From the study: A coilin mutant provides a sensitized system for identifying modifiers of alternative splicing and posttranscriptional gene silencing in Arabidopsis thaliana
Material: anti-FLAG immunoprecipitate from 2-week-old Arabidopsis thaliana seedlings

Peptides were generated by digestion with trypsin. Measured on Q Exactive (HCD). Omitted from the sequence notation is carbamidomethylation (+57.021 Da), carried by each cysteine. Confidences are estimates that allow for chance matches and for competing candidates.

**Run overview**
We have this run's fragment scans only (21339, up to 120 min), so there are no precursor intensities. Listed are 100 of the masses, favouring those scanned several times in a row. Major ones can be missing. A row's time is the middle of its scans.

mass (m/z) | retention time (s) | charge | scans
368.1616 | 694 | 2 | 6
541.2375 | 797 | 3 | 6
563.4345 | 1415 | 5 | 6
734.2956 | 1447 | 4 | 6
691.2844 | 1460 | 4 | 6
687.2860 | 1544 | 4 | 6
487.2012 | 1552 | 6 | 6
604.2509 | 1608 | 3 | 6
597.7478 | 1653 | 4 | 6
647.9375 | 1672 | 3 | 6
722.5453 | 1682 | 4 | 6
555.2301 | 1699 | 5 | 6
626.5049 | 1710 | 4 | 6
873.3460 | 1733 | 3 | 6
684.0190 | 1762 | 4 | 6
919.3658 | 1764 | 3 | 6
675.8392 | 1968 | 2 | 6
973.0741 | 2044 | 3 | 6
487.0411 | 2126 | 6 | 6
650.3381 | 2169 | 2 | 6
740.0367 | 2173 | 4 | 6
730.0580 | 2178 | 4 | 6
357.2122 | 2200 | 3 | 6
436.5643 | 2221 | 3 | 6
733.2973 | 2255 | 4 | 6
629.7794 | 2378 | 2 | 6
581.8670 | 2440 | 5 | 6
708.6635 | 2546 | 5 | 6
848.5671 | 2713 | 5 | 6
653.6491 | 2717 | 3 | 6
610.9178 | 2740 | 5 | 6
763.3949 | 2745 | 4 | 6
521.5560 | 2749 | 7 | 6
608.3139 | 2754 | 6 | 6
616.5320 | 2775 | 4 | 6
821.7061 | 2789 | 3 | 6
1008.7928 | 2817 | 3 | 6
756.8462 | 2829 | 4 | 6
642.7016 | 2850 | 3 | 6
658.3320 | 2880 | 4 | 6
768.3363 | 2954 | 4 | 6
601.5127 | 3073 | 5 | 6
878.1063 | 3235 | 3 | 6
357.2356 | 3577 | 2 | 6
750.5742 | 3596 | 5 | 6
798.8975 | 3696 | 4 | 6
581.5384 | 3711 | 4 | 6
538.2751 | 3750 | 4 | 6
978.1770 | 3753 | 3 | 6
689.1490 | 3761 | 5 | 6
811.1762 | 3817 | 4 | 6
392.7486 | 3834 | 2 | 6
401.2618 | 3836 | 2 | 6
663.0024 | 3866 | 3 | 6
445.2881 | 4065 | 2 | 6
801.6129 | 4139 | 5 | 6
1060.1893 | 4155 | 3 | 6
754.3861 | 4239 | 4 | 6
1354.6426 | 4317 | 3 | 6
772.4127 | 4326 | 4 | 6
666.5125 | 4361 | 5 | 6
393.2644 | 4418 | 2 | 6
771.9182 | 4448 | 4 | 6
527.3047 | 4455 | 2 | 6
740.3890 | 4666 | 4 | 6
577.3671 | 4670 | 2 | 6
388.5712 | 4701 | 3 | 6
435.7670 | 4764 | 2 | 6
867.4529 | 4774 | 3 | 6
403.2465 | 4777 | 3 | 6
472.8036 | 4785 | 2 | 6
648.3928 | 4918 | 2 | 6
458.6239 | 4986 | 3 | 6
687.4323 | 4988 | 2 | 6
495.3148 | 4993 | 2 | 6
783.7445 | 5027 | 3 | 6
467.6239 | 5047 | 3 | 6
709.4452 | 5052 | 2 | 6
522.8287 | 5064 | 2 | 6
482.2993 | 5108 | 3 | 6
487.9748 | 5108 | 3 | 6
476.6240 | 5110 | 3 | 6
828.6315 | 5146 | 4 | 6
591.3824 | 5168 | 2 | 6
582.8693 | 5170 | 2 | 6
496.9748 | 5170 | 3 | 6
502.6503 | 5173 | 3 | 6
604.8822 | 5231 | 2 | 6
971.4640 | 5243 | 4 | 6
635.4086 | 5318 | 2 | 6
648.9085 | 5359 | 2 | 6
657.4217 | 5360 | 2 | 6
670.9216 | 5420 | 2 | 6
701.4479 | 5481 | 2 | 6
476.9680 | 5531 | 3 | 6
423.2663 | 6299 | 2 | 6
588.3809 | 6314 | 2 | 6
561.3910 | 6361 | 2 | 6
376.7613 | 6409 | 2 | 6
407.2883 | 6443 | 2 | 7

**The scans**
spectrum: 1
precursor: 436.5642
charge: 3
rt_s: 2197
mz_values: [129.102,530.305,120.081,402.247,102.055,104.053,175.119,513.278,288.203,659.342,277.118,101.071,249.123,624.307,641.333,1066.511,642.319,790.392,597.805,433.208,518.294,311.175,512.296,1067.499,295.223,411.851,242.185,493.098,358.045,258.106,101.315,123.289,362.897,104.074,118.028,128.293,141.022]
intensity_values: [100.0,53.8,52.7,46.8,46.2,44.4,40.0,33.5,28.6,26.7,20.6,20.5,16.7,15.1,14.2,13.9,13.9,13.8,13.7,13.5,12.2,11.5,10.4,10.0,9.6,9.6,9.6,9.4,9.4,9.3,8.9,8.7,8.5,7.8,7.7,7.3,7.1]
ID: IKFEMEQNLR
Conf.: 99%
Interpreted peaks: 101.071 -> imm(Q), 102.055 -> imm(E), 104.053 -> imm(M), 120.081 -> imm(F), 175.119 -> y1, 242.185 -> b2, 249.123 -> int(FE-CO), 277.118 -> int(FE), 288.203 -> y2, 402.247 -> y3, 512.296 -> y4-H2O, 513.278 -> y4-NH3, 518.294 -> b4, 530.305 -> y4, 597.805 -> y9(2+), 641.333 -> y5-H2O, 642.319 -> y5-NH3, 659.342 -> y5, 790.392 -> y6, 1066.511 -> y8

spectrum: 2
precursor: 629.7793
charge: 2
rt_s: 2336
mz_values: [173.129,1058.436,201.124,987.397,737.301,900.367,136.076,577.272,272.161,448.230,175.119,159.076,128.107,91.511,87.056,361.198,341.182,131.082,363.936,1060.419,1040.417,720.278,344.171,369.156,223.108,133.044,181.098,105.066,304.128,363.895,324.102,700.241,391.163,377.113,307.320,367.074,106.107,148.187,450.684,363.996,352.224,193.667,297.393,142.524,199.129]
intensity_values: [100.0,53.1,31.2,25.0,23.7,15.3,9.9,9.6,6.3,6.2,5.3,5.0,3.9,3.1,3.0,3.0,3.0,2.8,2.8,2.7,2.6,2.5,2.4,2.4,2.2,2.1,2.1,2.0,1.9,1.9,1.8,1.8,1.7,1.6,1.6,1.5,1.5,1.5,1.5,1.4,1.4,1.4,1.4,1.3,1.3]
ID: SIASYCESWR
Conf.: 99%
Interpreted peaks: 131.082 -> int(AS-CO), 133.044 -> imm(C(cam)), 136.076 -> imm(Y), 159.076 -> int(AS), 173.129 -> a2, 175.119 -> y1, 201.124 -> b2, 272.161 -> b3, 324.102 -> int(YC), 341.182 -> b4-H2O, 344.171 -> y2-NH3, 361.198 -> y2, 369.156 -> y5(2+), 377.113 -> int(CES), 448.230 -> y3, 450.684 -> y6(2+), 577.272 -> y4, 720.278 -> y5-NH3, 737.301 -> y5, 900.367 -> y6, 987.397 -> y7, 1040.417 -> y8-H2O, 1058.436 -> y8

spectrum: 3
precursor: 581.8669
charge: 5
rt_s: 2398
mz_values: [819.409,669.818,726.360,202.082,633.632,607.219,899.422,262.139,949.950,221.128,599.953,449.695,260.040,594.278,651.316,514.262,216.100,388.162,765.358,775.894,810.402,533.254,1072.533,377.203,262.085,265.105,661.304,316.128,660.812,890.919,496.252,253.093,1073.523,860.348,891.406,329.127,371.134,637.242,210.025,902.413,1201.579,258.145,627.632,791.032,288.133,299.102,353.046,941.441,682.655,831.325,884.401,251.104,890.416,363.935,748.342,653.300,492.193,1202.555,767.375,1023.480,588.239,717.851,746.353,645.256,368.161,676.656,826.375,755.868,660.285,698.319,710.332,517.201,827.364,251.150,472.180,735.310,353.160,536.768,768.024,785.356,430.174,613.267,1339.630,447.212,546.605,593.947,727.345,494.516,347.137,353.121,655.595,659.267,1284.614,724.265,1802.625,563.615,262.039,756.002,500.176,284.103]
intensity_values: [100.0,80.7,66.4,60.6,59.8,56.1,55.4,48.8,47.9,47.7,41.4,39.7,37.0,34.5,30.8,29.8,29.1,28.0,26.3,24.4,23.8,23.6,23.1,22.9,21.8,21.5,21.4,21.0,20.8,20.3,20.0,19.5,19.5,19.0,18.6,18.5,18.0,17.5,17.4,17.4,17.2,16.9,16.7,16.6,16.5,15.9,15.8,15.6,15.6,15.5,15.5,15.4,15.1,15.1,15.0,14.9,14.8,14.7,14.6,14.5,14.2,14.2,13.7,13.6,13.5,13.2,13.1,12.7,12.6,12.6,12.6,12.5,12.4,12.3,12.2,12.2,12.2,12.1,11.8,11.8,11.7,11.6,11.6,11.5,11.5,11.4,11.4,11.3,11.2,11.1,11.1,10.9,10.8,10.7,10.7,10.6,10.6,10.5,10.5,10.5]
ID: SNWEAGNTFTCSVLHEGLHNHHTEK
Conf.: 99%
Interpreted peaks: 202.082 -> b2, 251.150 -> int(LH), 258.145 -> y2-H2O, 262.085 -> int(TC), 288.133 -> int(WE-CO), 316.128 -> int(WE), 329.127 -> int(CSV-H2O), 347.137 -> int(CSV), 371.134 -> b3-NH3, 377.203 -> y3, 388.162 -> b3, 430.174 -> int(NWE), 496.252 -> y4-H2O, 500.176 -> b4-NH3, 514.262 -> y4, 517.201 -> b4, 536.768 -> y9(2+), 546.605 -> y14(3+), 588.239 -> b5, 599.953 -> y15(3+), 633.632 -> y16(3+), 645.256 -> b6, 651.316 -> y5, 660.812 -> y11-H2O(2+), 661.304 -> y11-NH3(2+), 669.818 -> y11(2+), 682.655 -> y17(3+), 717.851 -> y12-NH3(2+), 726.360 -> y12(2+), 748.342 -> y6-NH3, 765.358 -> y6, 767.375 -> y13-NH3(2+), 775.894 -> y13(2+), 810.402 -> y14-H2O(2+), 819.409 -> y14(2+), 860.348 -> b8, 884.401 -> y7-H2O, 890.416 -> y15-H2O(2+), 890.919 -> y15-NH3(2+), 899.422 -> y15(2+), 902.413 -> y7, 941.441 -> y16-NH3(2+), 949.950 -> y16(2+), 1023.480 -> y17(2+), 1072.533 -> y9, 1201.579 -> y10

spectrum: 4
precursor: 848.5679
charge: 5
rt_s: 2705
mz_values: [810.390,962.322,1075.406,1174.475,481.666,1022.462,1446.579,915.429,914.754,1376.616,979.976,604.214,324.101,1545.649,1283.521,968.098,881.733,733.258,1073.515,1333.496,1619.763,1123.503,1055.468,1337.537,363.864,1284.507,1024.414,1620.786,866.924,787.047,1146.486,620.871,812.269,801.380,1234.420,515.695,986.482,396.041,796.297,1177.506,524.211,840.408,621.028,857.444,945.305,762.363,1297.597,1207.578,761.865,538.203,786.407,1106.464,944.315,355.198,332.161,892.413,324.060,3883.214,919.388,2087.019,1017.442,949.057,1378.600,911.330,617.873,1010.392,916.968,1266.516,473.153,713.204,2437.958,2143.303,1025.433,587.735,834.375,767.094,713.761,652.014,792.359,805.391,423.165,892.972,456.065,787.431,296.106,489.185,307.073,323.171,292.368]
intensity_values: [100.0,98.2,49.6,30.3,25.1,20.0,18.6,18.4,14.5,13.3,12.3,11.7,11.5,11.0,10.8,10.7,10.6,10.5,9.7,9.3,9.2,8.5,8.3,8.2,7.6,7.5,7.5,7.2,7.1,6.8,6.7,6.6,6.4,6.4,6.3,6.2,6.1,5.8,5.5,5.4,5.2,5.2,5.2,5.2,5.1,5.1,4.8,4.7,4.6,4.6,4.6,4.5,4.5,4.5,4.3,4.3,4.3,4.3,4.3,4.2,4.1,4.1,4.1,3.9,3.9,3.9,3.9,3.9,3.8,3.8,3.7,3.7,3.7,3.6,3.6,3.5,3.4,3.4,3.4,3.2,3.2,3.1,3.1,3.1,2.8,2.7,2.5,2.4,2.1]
ID: DRGCDENDIVYCVDDDDDHVVIPPQSHSEASNAAAQPK
Conf.: 90%
Interpreted peaks: 296.106 -> int(YC-CO), 323.171 -> int(PPQ), 324.101 -> int(YC), 355.198 -> y3-NH3, 423.165 -> int(VYC), 473.153 -> b8-NH3(2+), 481.666 -> b8(2+), 489.185 -> b4, 538.203 -> b9(2+), 587.735 -> b10(2+), 604.214 -> b5, 733.258 -> b6, 761.865 -> y15(2+), 762.363 -> y15(2+) isotope, 786.407 -> y8, 801.380 -> y16-H2O(2+), 810.390 -> y16(2+), 840.408 -> y9-NH3, 857.444 -> y9, 866.924 -> y17(2+), 881.733 -> y25(3+), 914.754 -> y26(3+), 944.315 -> b8-H2O, 945.305 -> b8-NH3, 962.322 -> b8, 968.098 -> y27(3+), 986.482 -> y10, 1022.462 -> y28(3+), 1055.468 -> y29(3+), 1073.515 -> y11, 1075.406 -> b9, 1146.486 -> a10, 1174.475 -> b10, 1297.597 -> y13, 1337.537 -> b11, 1619.763 -> y16

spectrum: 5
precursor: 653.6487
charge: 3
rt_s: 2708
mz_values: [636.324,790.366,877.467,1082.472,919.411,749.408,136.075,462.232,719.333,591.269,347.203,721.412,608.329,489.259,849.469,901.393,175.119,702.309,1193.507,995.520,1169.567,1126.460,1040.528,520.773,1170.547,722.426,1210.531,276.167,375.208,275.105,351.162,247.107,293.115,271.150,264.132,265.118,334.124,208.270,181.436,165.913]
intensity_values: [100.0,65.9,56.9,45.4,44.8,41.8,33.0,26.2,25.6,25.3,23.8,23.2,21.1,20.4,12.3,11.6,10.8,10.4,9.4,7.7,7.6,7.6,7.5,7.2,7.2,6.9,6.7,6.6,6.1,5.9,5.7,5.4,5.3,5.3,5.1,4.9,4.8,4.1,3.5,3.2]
ID: RNFAFIQYEAQEDATR
Conf.: 99%
Interpreted peaks: 136.075 -> imm(Y), 175.119 -> y1, 265.118 -> int(YE-CO), 271.150 -> b2, 275.105 -> int(YE-H2O), 276.167 -> y2, 293.115 -> int(YE), 347.203 -> y3, 351.162 -> y6-H2O(2+), 375.208 -> b6(2+), 462.232 -> y4, 489.259 -> b4, 520.773 -> b8(2+), 591.269 -> y5, 608.329 -> a5, 636.324 -> b5, 702.309 -> y6-NH3, 719.333 -> y6, 721.412 -> a6, 749.408 -> b6, 790.366 -> y7, 849.469 -> a7, 877.467 -> b7, 901.393 -> y8-H2O, 919.411 -> y8, 1040.528 -> b8, 1082.472 -> y9, 1169.567 -> b9, 1193.507 -> y10-NH3, 1210.531 -> y10

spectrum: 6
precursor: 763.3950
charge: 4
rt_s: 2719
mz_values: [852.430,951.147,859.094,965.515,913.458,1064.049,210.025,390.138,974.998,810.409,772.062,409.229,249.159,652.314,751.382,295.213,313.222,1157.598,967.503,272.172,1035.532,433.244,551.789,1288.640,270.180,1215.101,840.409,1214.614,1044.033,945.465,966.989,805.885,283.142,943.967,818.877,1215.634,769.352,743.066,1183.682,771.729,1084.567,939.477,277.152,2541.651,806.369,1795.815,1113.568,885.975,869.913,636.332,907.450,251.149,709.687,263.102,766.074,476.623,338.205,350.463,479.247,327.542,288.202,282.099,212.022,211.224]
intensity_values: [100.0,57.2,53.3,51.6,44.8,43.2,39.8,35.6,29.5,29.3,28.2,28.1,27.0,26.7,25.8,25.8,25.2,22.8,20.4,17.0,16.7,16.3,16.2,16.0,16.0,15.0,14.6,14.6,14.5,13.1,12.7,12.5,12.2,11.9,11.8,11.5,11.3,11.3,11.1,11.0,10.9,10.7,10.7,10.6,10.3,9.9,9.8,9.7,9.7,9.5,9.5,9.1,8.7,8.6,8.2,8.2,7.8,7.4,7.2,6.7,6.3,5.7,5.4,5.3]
ID: AKLYFDSVGHYSRPDVLHLTVNEHPR
Conf.: 99%
Interpreted peaks: 249.159 -> int(LY-CO), 251.149 -> int(LH), 263.102 -> int(FD), 272.172 -> y2, 277.152 -> int(LY), 295.213 -> b3-H2O, 313.222 -> b3, 409.229 -> y3, 551.789 -> y9(2+), 652.314 -> y5, 751.382 -> y6, 771.729 -> y20(3+), 772.062 -> y20(3+) isotope, 852.430 -> y7, 859.094 -> y22(3+), 907.450 -> b8-NH3, 913.458 -> y23(3+), 951.147 -> y24(3+), 965.515 -> y8, 974.998 -> b17(2+), 1035.532 -> y17(2+), 1064.049 -> y18(2+), 1084.567 -> y9-H2O, 1113.568 -> y19(2+), 1214.614 -> y21(2+)

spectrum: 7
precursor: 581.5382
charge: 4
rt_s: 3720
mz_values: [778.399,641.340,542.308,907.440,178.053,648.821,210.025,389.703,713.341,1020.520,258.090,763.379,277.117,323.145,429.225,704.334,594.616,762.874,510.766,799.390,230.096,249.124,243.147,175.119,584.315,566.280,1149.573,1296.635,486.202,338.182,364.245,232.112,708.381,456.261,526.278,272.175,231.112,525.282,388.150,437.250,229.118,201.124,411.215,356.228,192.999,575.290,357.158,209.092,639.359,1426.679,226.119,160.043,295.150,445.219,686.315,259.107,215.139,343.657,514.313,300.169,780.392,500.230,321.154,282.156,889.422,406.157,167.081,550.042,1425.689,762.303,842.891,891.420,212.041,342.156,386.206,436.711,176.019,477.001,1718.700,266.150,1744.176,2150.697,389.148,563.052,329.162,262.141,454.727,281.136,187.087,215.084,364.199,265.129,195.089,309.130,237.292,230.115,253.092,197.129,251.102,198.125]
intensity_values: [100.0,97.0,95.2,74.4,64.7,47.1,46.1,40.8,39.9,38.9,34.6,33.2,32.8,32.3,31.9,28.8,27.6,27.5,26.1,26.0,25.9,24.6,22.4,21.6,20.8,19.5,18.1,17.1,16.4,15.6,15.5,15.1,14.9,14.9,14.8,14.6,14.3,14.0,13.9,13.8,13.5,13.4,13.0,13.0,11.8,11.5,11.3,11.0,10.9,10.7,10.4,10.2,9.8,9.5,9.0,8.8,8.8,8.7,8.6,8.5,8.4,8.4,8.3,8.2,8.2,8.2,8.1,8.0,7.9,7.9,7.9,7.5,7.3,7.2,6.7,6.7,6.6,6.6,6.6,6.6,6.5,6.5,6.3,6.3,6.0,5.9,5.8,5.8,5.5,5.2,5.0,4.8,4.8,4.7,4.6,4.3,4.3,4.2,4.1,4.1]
ID: NKWIPCVEFELEHGFVYR
Conf.: 99%
Interpreted peaks: 175.119 -> y1, 195.089 -> int(HG), 201.124 -> int(VE-CO), 226.119 -> b2-NH3, 229.118 -> int(VE), 230.096 -> int(PC-CO), 243.147 -> b2, 249.124 -> int(EF-CO), 258.090 -> int(PC), 259.107 -> int(EF-H2O), 272.175 -> int(WI-CO), 277.117 -> int(EF), 300.169 -> int(WI), 321.154 -> y2-NH3, 338.182 -> y2, 342.156 -> int(HGF), 357.158 -> int(PCV), 388.150 -> int(EFE-H2O), 389.148 -> int(CVE), 389.703 -> y6(2+), 406.157 -> int(EFE), 411.215 -> b3-H2O, 429.225 -> b3, 437.250 -> y3, 445.219 -> y7-H2O(2+), 486.202 -> int(PCVE), 510.766 -> y8(2+), 514.313 -> a4, 525.282 -> b4-NH3, 542.308 -> b4, 566.280 -> y9-H2O(2+), 575.290 -> y9(2+), 584.315 -> y4, 594.616 -> y14(3+), 639.359 -> b5, 641.340 -> y5, 648.821 -> y10(2+), 704.334 -> y11-H2O(2+), 713.341 -> y11(2+), 762.874 -> y12(2+), 763.379 -> y12(2+) isotope, 778.399 -> y6, 799.390 -> b6, 842.891 -> y13(2+), 889.422 -> y7-H2O, 891.420 -> y14(2+), 907.440 -> y7, 1020.520 -> y8, 1149.573 -> y9, 1296.635 -> y10, 1425.689 -> y11

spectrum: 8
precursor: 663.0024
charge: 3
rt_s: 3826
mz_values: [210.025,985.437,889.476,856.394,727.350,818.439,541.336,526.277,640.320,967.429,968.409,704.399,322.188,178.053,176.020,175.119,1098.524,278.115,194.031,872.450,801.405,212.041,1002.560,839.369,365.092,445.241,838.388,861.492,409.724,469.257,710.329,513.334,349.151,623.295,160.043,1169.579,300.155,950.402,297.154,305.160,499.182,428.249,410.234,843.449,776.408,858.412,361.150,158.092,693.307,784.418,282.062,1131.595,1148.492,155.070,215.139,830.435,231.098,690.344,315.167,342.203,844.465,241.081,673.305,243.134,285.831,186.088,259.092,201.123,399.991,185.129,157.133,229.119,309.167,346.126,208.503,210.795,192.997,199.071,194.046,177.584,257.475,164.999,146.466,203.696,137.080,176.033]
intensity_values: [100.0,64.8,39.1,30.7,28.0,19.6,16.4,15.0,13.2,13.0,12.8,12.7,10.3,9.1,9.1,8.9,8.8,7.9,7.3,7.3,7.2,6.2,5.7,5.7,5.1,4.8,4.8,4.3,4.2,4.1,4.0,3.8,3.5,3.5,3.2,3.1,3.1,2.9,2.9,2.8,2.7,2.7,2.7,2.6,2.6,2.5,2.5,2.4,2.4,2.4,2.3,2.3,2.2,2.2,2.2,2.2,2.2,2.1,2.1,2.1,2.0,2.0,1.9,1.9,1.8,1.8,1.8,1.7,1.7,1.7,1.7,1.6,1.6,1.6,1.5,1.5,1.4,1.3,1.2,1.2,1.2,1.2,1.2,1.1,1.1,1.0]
ID: KADLLYNAIEESNGFFR
Conf.: 99%
Interpreted peaks: 157.133 -> int(AI-CO), 158.092 -> y1-NH3, 175.119 -> y1, 185.129 -> int(AI), 186.088 -> int(NA), 201.123 -> int(DL-CO), 215.139 -> int(IE-CO), 229.119 -> int(DL), 231.098 -> int(EE-CO), 241.081 -> int(EE-H2O), 243.134 -> int(IE), 259.092 -> int(EE), 278.115 -> int(YN), 297.154 -> b3-H2O, 300.155 -> int(ADL), 305.160 -> y2-NH3, 315.167 -> b3, 322.188 -> y2, 342.203 -> int(DLL), 346.126 -> int(EES), 349.151 -> int(YNA), 409.724 -> b7(2+), 410.234 -> b4-H2O, 428.249 -> b4, 445.241 -> b8(2+), 469.257 -> y3, 526.277 -> y4, 541.336 -> b5, 623.295 -> y5-NH3, 640.320 -> y5, 704.399 -> b6, 710.329 -> y6-NH3, 727.350 -> y6, 801.405 -> b7-NH3, 818.439 -> b7, 838.388 -> y7-H2O, 839.369 -> y7-NH3, 856.394 -> y7, 872.450 -> b8-NH3, 889.476 -> b8, 967.429 -> y8-H2O, 968.409 -> y8-NH3, 985.437 -> y8, 1002.560 -> b9, 1098.524 -> y9, 1131.595 -> b10

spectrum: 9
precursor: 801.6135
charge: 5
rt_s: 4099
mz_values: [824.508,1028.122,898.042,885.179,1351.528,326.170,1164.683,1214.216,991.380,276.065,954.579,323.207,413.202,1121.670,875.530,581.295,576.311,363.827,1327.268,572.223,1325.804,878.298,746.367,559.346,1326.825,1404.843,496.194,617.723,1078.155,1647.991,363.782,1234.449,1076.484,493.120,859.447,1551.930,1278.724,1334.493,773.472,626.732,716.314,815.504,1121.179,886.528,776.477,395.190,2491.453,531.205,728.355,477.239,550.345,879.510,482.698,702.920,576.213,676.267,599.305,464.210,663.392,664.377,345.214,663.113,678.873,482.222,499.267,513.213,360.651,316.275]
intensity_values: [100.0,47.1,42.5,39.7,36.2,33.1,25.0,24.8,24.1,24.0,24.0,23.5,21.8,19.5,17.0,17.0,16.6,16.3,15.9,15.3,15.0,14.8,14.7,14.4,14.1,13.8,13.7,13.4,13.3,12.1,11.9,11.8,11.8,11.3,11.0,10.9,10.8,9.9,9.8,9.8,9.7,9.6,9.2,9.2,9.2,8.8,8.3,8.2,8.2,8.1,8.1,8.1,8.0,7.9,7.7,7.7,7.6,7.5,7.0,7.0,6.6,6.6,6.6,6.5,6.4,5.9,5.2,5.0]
ID: DCGCKPCICTVPEVSSVFIFPPKPKDVLTITLTPK
Conf.: 99%
Interpreted peaks: 276.065 -> b2, 323.207 -> int(PPK), 326.170 -> int(VPE), 345.214 -> y3, 413.202 -> int(PEVS), 493.120 -> b4, 496.194 -> b8(2+), 499.267 -> int(KPCI), 531.205 -> int(PCIC), 559.346 -> y5, 576.213 -> b9(2+), 599.305 -> int(PEVSSV), 617.723 -> b10-H2O(2+), 626.732 -> b10(2+), 676.267 -> b11(2+), 773.472 -> y7, 815.504 -> y15-H2O(2+), 824.508 -> y15(2+), 878.298 -> b7, 885.179 -> y24(3+), 898.042 -> y16(2+), 954.579 -> y17(2+), 991.380 -> b8, 1028.122 -> y18(2+), 1121.179 -> y20(2+), 1164.683 -> y21(2+), 1214.216 -> y22(2+), 1234.449 -> b10-H2O, 1278.724 -> y23(2+), 1325.804 -> y12, 1327.268 -> y24(2+), 1334.493 -> b11-NH3, 1351.528 -> b11, 1647.991 -> y15

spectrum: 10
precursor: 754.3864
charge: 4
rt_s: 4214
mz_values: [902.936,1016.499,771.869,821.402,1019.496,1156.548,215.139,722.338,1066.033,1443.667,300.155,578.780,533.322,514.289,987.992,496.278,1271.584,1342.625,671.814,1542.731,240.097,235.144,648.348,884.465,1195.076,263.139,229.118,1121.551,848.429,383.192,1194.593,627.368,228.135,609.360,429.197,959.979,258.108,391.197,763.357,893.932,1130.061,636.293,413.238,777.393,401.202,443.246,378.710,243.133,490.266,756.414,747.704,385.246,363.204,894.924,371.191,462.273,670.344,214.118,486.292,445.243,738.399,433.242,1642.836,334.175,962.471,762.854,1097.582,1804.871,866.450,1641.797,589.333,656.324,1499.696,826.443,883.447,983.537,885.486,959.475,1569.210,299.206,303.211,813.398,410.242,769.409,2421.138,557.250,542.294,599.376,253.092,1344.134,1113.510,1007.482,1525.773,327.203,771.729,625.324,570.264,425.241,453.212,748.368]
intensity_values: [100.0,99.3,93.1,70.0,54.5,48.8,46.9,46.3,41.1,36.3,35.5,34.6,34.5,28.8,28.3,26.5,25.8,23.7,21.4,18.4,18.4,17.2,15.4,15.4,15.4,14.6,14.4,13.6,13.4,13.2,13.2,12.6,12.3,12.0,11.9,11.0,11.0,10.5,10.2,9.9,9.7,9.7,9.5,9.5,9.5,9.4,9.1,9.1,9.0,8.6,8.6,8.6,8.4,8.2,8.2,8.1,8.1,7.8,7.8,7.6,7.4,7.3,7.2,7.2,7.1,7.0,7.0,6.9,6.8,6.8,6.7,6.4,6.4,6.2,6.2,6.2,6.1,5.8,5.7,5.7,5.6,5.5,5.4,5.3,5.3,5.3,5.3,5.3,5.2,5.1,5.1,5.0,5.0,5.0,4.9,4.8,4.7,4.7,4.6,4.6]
ID: TILDAIEQVGGIYVVTADHGNAEDMVKR
Conf.: 99%
Interpreted peaks: 214.118 -> int(VGG), 215.139 -> b2, 228.135 -> int(QV), 229.118 -> int(LD), 235.144 -> int(YV-CO), 240.097 -> int(EQ-H2O), 243.133 -> int(IE), 253.092 -> int(DH), 258.108 -> int(EQ), 263.139 -> int(YV), 300.155 -> int(LDA), 303.211 -> y2, 327.203 -> int(VGGI), 334.175 -> int(GIY), 371.191 -> int(IEQ), 391.197 -> int(GGIY), 413.238 -> int(ILDA), 425.241 -> b4-H2O, 429.197 -> int(DAIE), 433.242 -> int(GIYV), 443.246 -> b4, 486.292 -> a5, 496.278 -> b5-H2O, 514.289 -> b5, 533.322 -> y4, 570.264 -> y10-NH3(2+), 578.780 -> y10(2+), 599.376 -> a6, 609.360 -> b6-H2O, 627.368 -> b6, 636.293 -> y11(2+), 648.348 -> y5, 671.814 -> y12(2+), 722.338 -> y13(2+), 738.399 -> b7-H2O, 756.414 -> b7, 762.854 -> y14-H2O(2+), 763.357 -> y14-NH3(2+), 771.869 -> y14(2+), 777.393 -> y6, 821.402 -> y15(2+), 848.429 -> y7, 866.450 -> b8-H2O, 884.465 -> b8, 893.932 -> y16-H2O(2+), 902.936 -> y16(2+), 959.475 -> y17(2+), 959.979 -> y17(2+) isotope, 962.471 -> y8, 983.537 -> b9, 987.992 -> y18(2+), 1007.482 -> y19-H2O(2+), 1016.499 -> y19(2+), 1019.496 -> y9, 1066.033 -> y20(2+), 1097.582 -> b11, 1121.551 -> y21-NH3(2+), 1130.061 -> y21(2+), 1156.548 -> y10, 1194.593 -> y22(2+), 1271.584 -> y11, 1342.625 -> y12, 1443.667 -> y13, 1542.731 -> y14, 1641.797 -> y15, 1804.871 -> y16

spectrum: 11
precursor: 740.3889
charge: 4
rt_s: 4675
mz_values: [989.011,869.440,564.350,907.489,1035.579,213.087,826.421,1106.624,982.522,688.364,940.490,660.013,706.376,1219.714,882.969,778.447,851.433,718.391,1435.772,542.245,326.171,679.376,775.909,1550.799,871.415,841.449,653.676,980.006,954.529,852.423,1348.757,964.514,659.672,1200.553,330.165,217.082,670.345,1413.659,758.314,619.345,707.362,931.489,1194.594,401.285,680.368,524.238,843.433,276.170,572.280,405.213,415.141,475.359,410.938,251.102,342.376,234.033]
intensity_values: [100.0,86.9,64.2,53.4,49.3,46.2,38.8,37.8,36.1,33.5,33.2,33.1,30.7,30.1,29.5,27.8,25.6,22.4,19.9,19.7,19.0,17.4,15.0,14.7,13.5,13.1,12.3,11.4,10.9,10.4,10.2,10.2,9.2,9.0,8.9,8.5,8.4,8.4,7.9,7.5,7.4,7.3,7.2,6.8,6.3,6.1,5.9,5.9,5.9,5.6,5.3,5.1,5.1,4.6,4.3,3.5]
ID: KFETLSYLPDLTDSELAKEVDYLIR
Conf.: 99%
Interpreted peaks: 213.087 -> int(PD), 217.082 -> int(TD), 251.102 -> int(SY), 276.170 -> b2, 326.171 -> int(LPD), 330.165 -> int(DLT), 401.285 -> y3, 405.213 -> b3, 542.245 -> int(PDLTD), 564.350 -> y4, 619.345 -> b5, 659.672 -> y17(3+), 679.376 -> y5, 688.364 -> b6-H2O, 706.376 -> b6, 718.391 -> y12(2+), 775.909 -> y13(2+), 778.447 -> y6, 826.421 -> y14(2+), 841.449 -> a7, 851.433 -> b7-H2O, 852.423 -> b7-NH3, 869.440 -> b7, 882.969 -> y15(2+), 907.489 -> y7, 931.489 -> y16-H2O(2+), 940.490 -> y16(2+), 954.529 -> a8, 964.514 -> b8-H2O, 980.006 -> y17-H2O(2+), 982.522 -> b8, 989.011 -> y17(2+), 1035.579 -> y8, 1106.624 -> y9, 1194.594 -> b10, 1219.714 -> y10, 1348.757 -> y11, 1435.772 -> y12, 1550.799 -> y13

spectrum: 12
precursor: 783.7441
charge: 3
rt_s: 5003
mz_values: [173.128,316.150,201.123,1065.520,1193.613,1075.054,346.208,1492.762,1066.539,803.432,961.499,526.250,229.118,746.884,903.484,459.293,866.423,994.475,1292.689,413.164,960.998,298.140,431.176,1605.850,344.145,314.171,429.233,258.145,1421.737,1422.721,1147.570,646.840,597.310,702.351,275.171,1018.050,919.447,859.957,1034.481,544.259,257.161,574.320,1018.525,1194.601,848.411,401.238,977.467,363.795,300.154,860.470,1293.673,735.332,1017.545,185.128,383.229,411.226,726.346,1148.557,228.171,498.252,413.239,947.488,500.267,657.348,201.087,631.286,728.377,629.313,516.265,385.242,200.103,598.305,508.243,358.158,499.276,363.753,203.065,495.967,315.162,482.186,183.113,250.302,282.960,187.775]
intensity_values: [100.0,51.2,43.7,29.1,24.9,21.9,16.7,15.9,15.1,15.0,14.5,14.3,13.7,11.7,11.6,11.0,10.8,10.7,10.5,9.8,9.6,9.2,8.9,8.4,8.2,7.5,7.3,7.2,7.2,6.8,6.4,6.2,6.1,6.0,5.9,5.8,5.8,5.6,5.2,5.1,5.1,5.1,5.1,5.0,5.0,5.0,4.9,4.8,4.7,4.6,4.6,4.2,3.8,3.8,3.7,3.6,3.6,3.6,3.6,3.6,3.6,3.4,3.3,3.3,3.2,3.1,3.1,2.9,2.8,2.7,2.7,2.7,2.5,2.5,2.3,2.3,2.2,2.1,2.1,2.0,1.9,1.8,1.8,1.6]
ID: SLDLDSIIAEVKAQYEDIAQK
Conf.: 99%
Interpreted peaks: 173.128 -> a2, 183.113 -> b2-H2O, 185.128 -> int(IA), 200.103 -> int(AQ), 201.087 -> int(AE), 201.123 -> b2, 203.065 -> int(DS), 228.171 -> int(VK), 229.118 -> int(LD), 257.161 -> y2-H2O, 258.145 -> y2-NH3, 275.171 -> y2, 298.140 -> b3-H2O, 300.154 -> int(AEV), 314.171 -> int(IAE), 316.150 -> b3, 344.145 -> int(DLD), 346.208 -> y3, 358.158 -> int(EDI), 385.242 -> int(SIIA), 401.238 -> a4, 411.226 -> b4-H2O, 413.239 -> int(IAEV), 429.233 -> b4, 431.176 -> int(DLDS), 459.293 -> y4, 516.265 -> a5, 526.250 -> b5-H2O, 544.259 -> b5, 574.320 -> y5, 597.310 -> y10(2+), 631.286 -> b6, 646.840 -> y11(2+), 746.884 -> y13(2+), 803.432 -> y14(2+), 848.411 -> y7-H2O, 866.423 -> y7, 903.484 -> y16(2+), 960.998 -> y17(2+), 961.499 -> y17(2+) isotope, 994.475 -> y8, 1017.545 -> y18(2+), 1018.050 -> y18(2+) isotope, 1065.520 -> y9, 1066.539 -> y19-NH3(2+), 1075.054 -> y19(2+), 1193.613 -> y10, 1292.689 -> y11, 1421.737 -> y12, 1492.762 -> y13, 1605.850 -> y14

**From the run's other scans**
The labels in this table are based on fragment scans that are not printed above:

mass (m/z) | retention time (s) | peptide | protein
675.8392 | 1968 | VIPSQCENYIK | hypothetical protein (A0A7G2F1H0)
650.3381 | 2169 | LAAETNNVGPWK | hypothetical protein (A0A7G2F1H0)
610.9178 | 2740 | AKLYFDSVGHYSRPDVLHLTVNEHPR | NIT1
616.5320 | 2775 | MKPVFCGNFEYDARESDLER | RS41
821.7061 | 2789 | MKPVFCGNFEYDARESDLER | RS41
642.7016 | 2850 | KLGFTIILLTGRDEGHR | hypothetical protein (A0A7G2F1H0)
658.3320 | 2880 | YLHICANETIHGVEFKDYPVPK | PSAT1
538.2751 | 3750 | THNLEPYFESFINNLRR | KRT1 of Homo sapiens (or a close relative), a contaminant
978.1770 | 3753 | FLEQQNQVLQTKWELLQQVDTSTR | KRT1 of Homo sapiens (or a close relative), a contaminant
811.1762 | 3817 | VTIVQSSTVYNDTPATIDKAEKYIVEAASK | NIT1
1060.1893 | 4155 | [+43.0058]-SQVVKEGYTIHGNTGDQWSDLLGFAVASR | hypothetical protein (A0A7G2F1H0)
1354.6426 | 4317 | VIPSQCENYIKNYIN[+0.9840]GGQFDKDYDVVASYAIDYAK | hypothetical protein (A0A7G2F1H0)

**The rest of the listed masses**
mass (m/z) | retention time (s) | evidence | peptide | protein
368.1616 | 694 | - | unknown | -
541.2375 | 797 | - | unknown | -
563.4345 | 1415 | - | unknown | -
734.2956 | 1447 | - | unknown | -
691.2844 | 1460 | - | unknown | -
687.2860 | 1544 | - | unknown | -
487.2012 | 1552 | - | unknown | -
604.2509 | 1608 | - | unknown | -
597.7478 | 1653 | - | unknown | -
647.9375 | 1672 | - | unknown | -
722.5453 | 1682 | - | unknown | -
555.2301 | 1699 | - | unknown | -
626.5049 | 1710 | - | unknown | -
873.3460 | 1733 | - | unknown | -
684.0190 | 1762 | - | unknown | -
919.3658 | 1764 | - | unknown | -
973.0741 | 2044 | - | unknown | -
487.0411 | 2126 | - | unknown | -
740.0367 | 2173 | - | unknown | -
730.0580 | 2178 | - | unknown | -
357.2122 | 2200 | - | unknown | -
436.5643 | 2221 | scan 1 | IKFEMEQNLR | KRT9 of Homo sapiens (or a close relative), a contaminant
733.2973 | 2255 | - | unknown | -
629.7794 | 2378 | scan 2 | SIASYCESWR | hypothetical protein (A0A7G2F1H0)
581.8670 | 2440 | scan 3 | SNWEAGNTFTCSVLHEGLHNHHTEK | -
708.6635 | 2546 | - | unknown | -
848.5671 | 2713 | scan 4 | DRGCDENDIVYCVDDDDDHVVIPPQSHSEASNAAAQPK | NPC4
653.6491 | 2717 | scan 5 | RNFAFIQYEAQEDATR | RS41 (or a close relative)
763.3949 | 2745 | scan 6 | AKLYFDSVGHYSRPDVLHLTVNEHPR | NIT1
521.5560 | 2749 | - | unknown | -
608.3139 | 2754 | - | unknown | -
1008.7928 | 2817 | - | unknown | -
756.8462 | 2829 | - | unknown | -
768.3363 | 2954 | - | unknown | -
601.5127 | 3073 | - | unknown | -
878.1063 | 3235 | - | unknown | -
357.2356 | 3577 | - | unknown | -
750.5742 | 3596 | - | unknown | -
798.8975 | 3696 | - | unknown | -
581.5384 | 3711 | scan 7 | NKWIPCVEFELEHGFVYR | RBCS-2B (or a close relative)
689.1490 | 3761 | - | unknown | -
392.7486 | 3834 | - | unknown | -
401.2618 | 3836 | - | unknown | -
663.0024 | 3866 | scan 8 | KADLLYNAIEESNGFFR | PSAT1
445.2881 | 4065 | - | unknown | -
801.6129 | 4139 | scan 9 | DCGCKPCICTVPEVSSVFIFPPKPKDVLTITLTPK | -
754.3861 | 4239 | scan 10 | TILDAIEQVGGIYVVTADHGNAEDMVKR | PGM2
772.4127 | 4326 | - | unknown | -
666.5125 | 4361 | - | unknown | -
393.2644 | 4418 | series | probably an ethoxylated polymer, in a series 44.026 Da apart in neutral mass | -
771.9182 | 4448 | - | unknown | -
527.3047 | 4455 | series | probably an ethoxylated polymer, in a series 44.026 Da apart in neutral mass | -
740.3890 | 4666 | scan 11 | KFETLSYLPDLTDSELAKEVDYLIR | RBCS-1A
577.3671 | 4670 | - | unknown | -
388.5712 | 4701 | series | probably an ethoxylated polymer, in a series 44.026 Da apart in neutral mass | -
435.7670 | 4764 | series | probably an ethoxylated polymer, in a series 44.026 Da apart in neutral mass | -
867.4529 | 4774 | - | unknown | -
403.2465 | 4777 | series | probably an ethoxylated polymer, in a series 44.026 Da apart in neutral mass | -
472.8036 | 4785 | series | probably an ethoxylated polymer, in a series 44.026 Da apart in neutral mass | -
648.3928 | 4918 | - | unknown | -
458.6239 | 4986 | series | probably an ethoxylated polymer, in a series 44.026 Da apart in neutral mass | -
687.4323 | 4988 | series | probably an ethoxylated polymer, in a series 44.026 Da apart in neutral mass | -
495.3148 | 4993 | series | probably an ethoxylated polymer, in a series 44.026 Da apart in neutral mass | -
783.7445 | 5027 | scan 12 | SLDLDSIIAEVKAQYEDIAQK | KRT1 of Homo sapiens (or a close relative), a contaminant
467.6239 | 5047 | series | probably an ethoxylated polymer, in a series 44.026 Da apart in neutral mass | -
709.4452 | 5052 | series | probably an ethoxylated polymer, in a series 44.026 Da apart in neutral mass | -
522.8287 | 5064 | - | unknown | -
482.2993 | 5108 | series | probably an ethoxylated polymer, in a series 44.026 Da apart in neutral mass | -
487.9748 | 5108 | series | probably an ethoxylated polymer, in a series 44.026 Da apart in neutral mass | -
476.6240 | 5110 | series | probably an ethoxylated polymer, in a series 44.026 Da apart in neutral mass | -
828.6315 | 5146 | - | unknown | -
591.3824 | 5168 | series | probably an ethoxylated polymer, in a series 44.026 Da apart in neutral mass | -
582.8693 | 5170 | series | probably an ethoxylated polymer, in a series 44.026 Da apart in neutral mass | -
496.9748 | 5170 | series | probably an ethoxylated polymer, in a series 44.026 Da apart in neutral mass | -
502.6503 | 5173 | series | probably an ethoxylated polymer, in a series 44.026 Da apart in neutral mass | -
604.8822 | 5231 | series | probably an ethoxylated polymer, in a series 44.026 Da apart in neutral mass | -
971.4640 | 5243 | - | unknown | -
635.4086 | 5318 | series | probably an ethoxylated polymer, in a series 44.026 Da apart in neutral mass | -
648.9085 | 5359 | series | probably an ethoxylated polymer, in a series 44.026 Da apart in neutral mass | -
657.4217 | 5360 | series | probably an ethoxylated polymer, in a series 44.026 Da apart in neutral mass | -
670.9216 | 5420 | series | probably an ethoxylated polymer, in a series 44.026 Da apart in neutral mass | -
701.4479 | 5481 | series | probably an ethoxylated polymer, in a series 44.026 Da apart in neutral mass | -
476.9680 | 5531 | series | probably an ethoxylated polymer, in a series 44.026 Da apart in neutral mass | -
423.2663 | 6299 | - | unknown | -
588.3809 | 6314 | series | probably an ethoxylated polymer, in a series 44.026 Da apart in neutral mass | -
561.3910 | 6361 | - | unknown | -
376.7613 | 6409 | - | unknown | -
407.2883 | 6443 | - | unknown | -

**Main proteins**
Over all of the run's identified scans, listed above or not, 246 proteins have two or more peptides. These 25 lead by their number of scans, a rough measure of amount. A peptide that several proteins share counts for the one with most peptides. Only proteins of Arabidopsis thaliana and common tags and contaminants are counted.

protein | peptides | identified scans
hypothetical protein (AT9943_LOCUS17021, A0A7G2F1H0) | 78 | 700
Serine/arginine-rich splicing factor RS41 (RS41, P92966) | 31 | 285
Probable 2,3-bisphosphoglycerate-independent phosphoglycerate mutase 2 (PGM2, Q9M9K1) | 52 | 275
Nitrilase 1 (NIT1, P32961) | 35 | 275
Phosphoserine aminotransferase 1, chloroplastic (PSAT1, Q96255) | 42 | 200
Keratin, type II cytoskeletal 1 (KRT1, P04264, Homo sapiens), a common contaminant | 30 | 114
Ribulose bisphosphate carboxylase large chain (rbcL, O03042) | 28 | 112
Keratin, type I cytoskeletal 9 (KRT9, P35527, Homo sapiens), a common contaminant | 25 | 95
Soluble inorganic pyrophosphatase 6, chloroplastic (PPA6, Q9LXC9) | 22 | 76
Ribulose bisphosphate carboxylase small subunit 2B, chloroplastic (RBCS-2B, P10797) (or a close relative) | 16 | 76
Non-specific phospholipase C4 (NPC4, Q9SRQ7) | 21 | 60
Keratin, type I cytoskeletal 16 (KRT16, P08779, Homo sapiens), a common contaminant | 24 | 58
Glyceraldehyde-3-phosphate dehydrogenase GAPC2, cytosolic (GAPC2, Q9FX54) | 18 | 55
Phosphoserine aminotransferase 2, chloroplastic (PSAT2, Q9SHP0) | 15 | 54
Chaperonin 60 subunit beta 1, chloroplastic (CPN60B1, P21240) | 24 | 50
Elongation factor Tu, chloroplastic (TUFA, P17745) | 18 | 49
Chaperonin 60 subunit alpha 1, chloroplastic (CPN60A1, P21238) | 21 | 46
Fructose-bisphosphate aldolase 8, cytosolic (FBA8, Q9LF98) | 19 | 44
Delta-1-pyrroline-5-carboxylate synthase A (P5CSA, P54887) | 18 | 44
Ribulose bisphosphate carboxylase/oxygenase activase, chloroplastic (RCA, P10896) | 20 | 42
Ribulose bisphosphate carboxylase small subunit 1A, chloroplastic (RBCS-1A, P10795) | 10 | 41
Probable xyloglucan endotransglucosylase/hydrolase protein 7 (XTH7, Q8LER3) | 15 | 39
Bifunctional enolase 2/transcriptional activator (ENO2, P25696) | 18 | 37
ATP synthase subunit alpha, chloroplastic (atpA, P56757) | 15 | 36
Catalase-2 (CAT2, P25819) | 17 | 35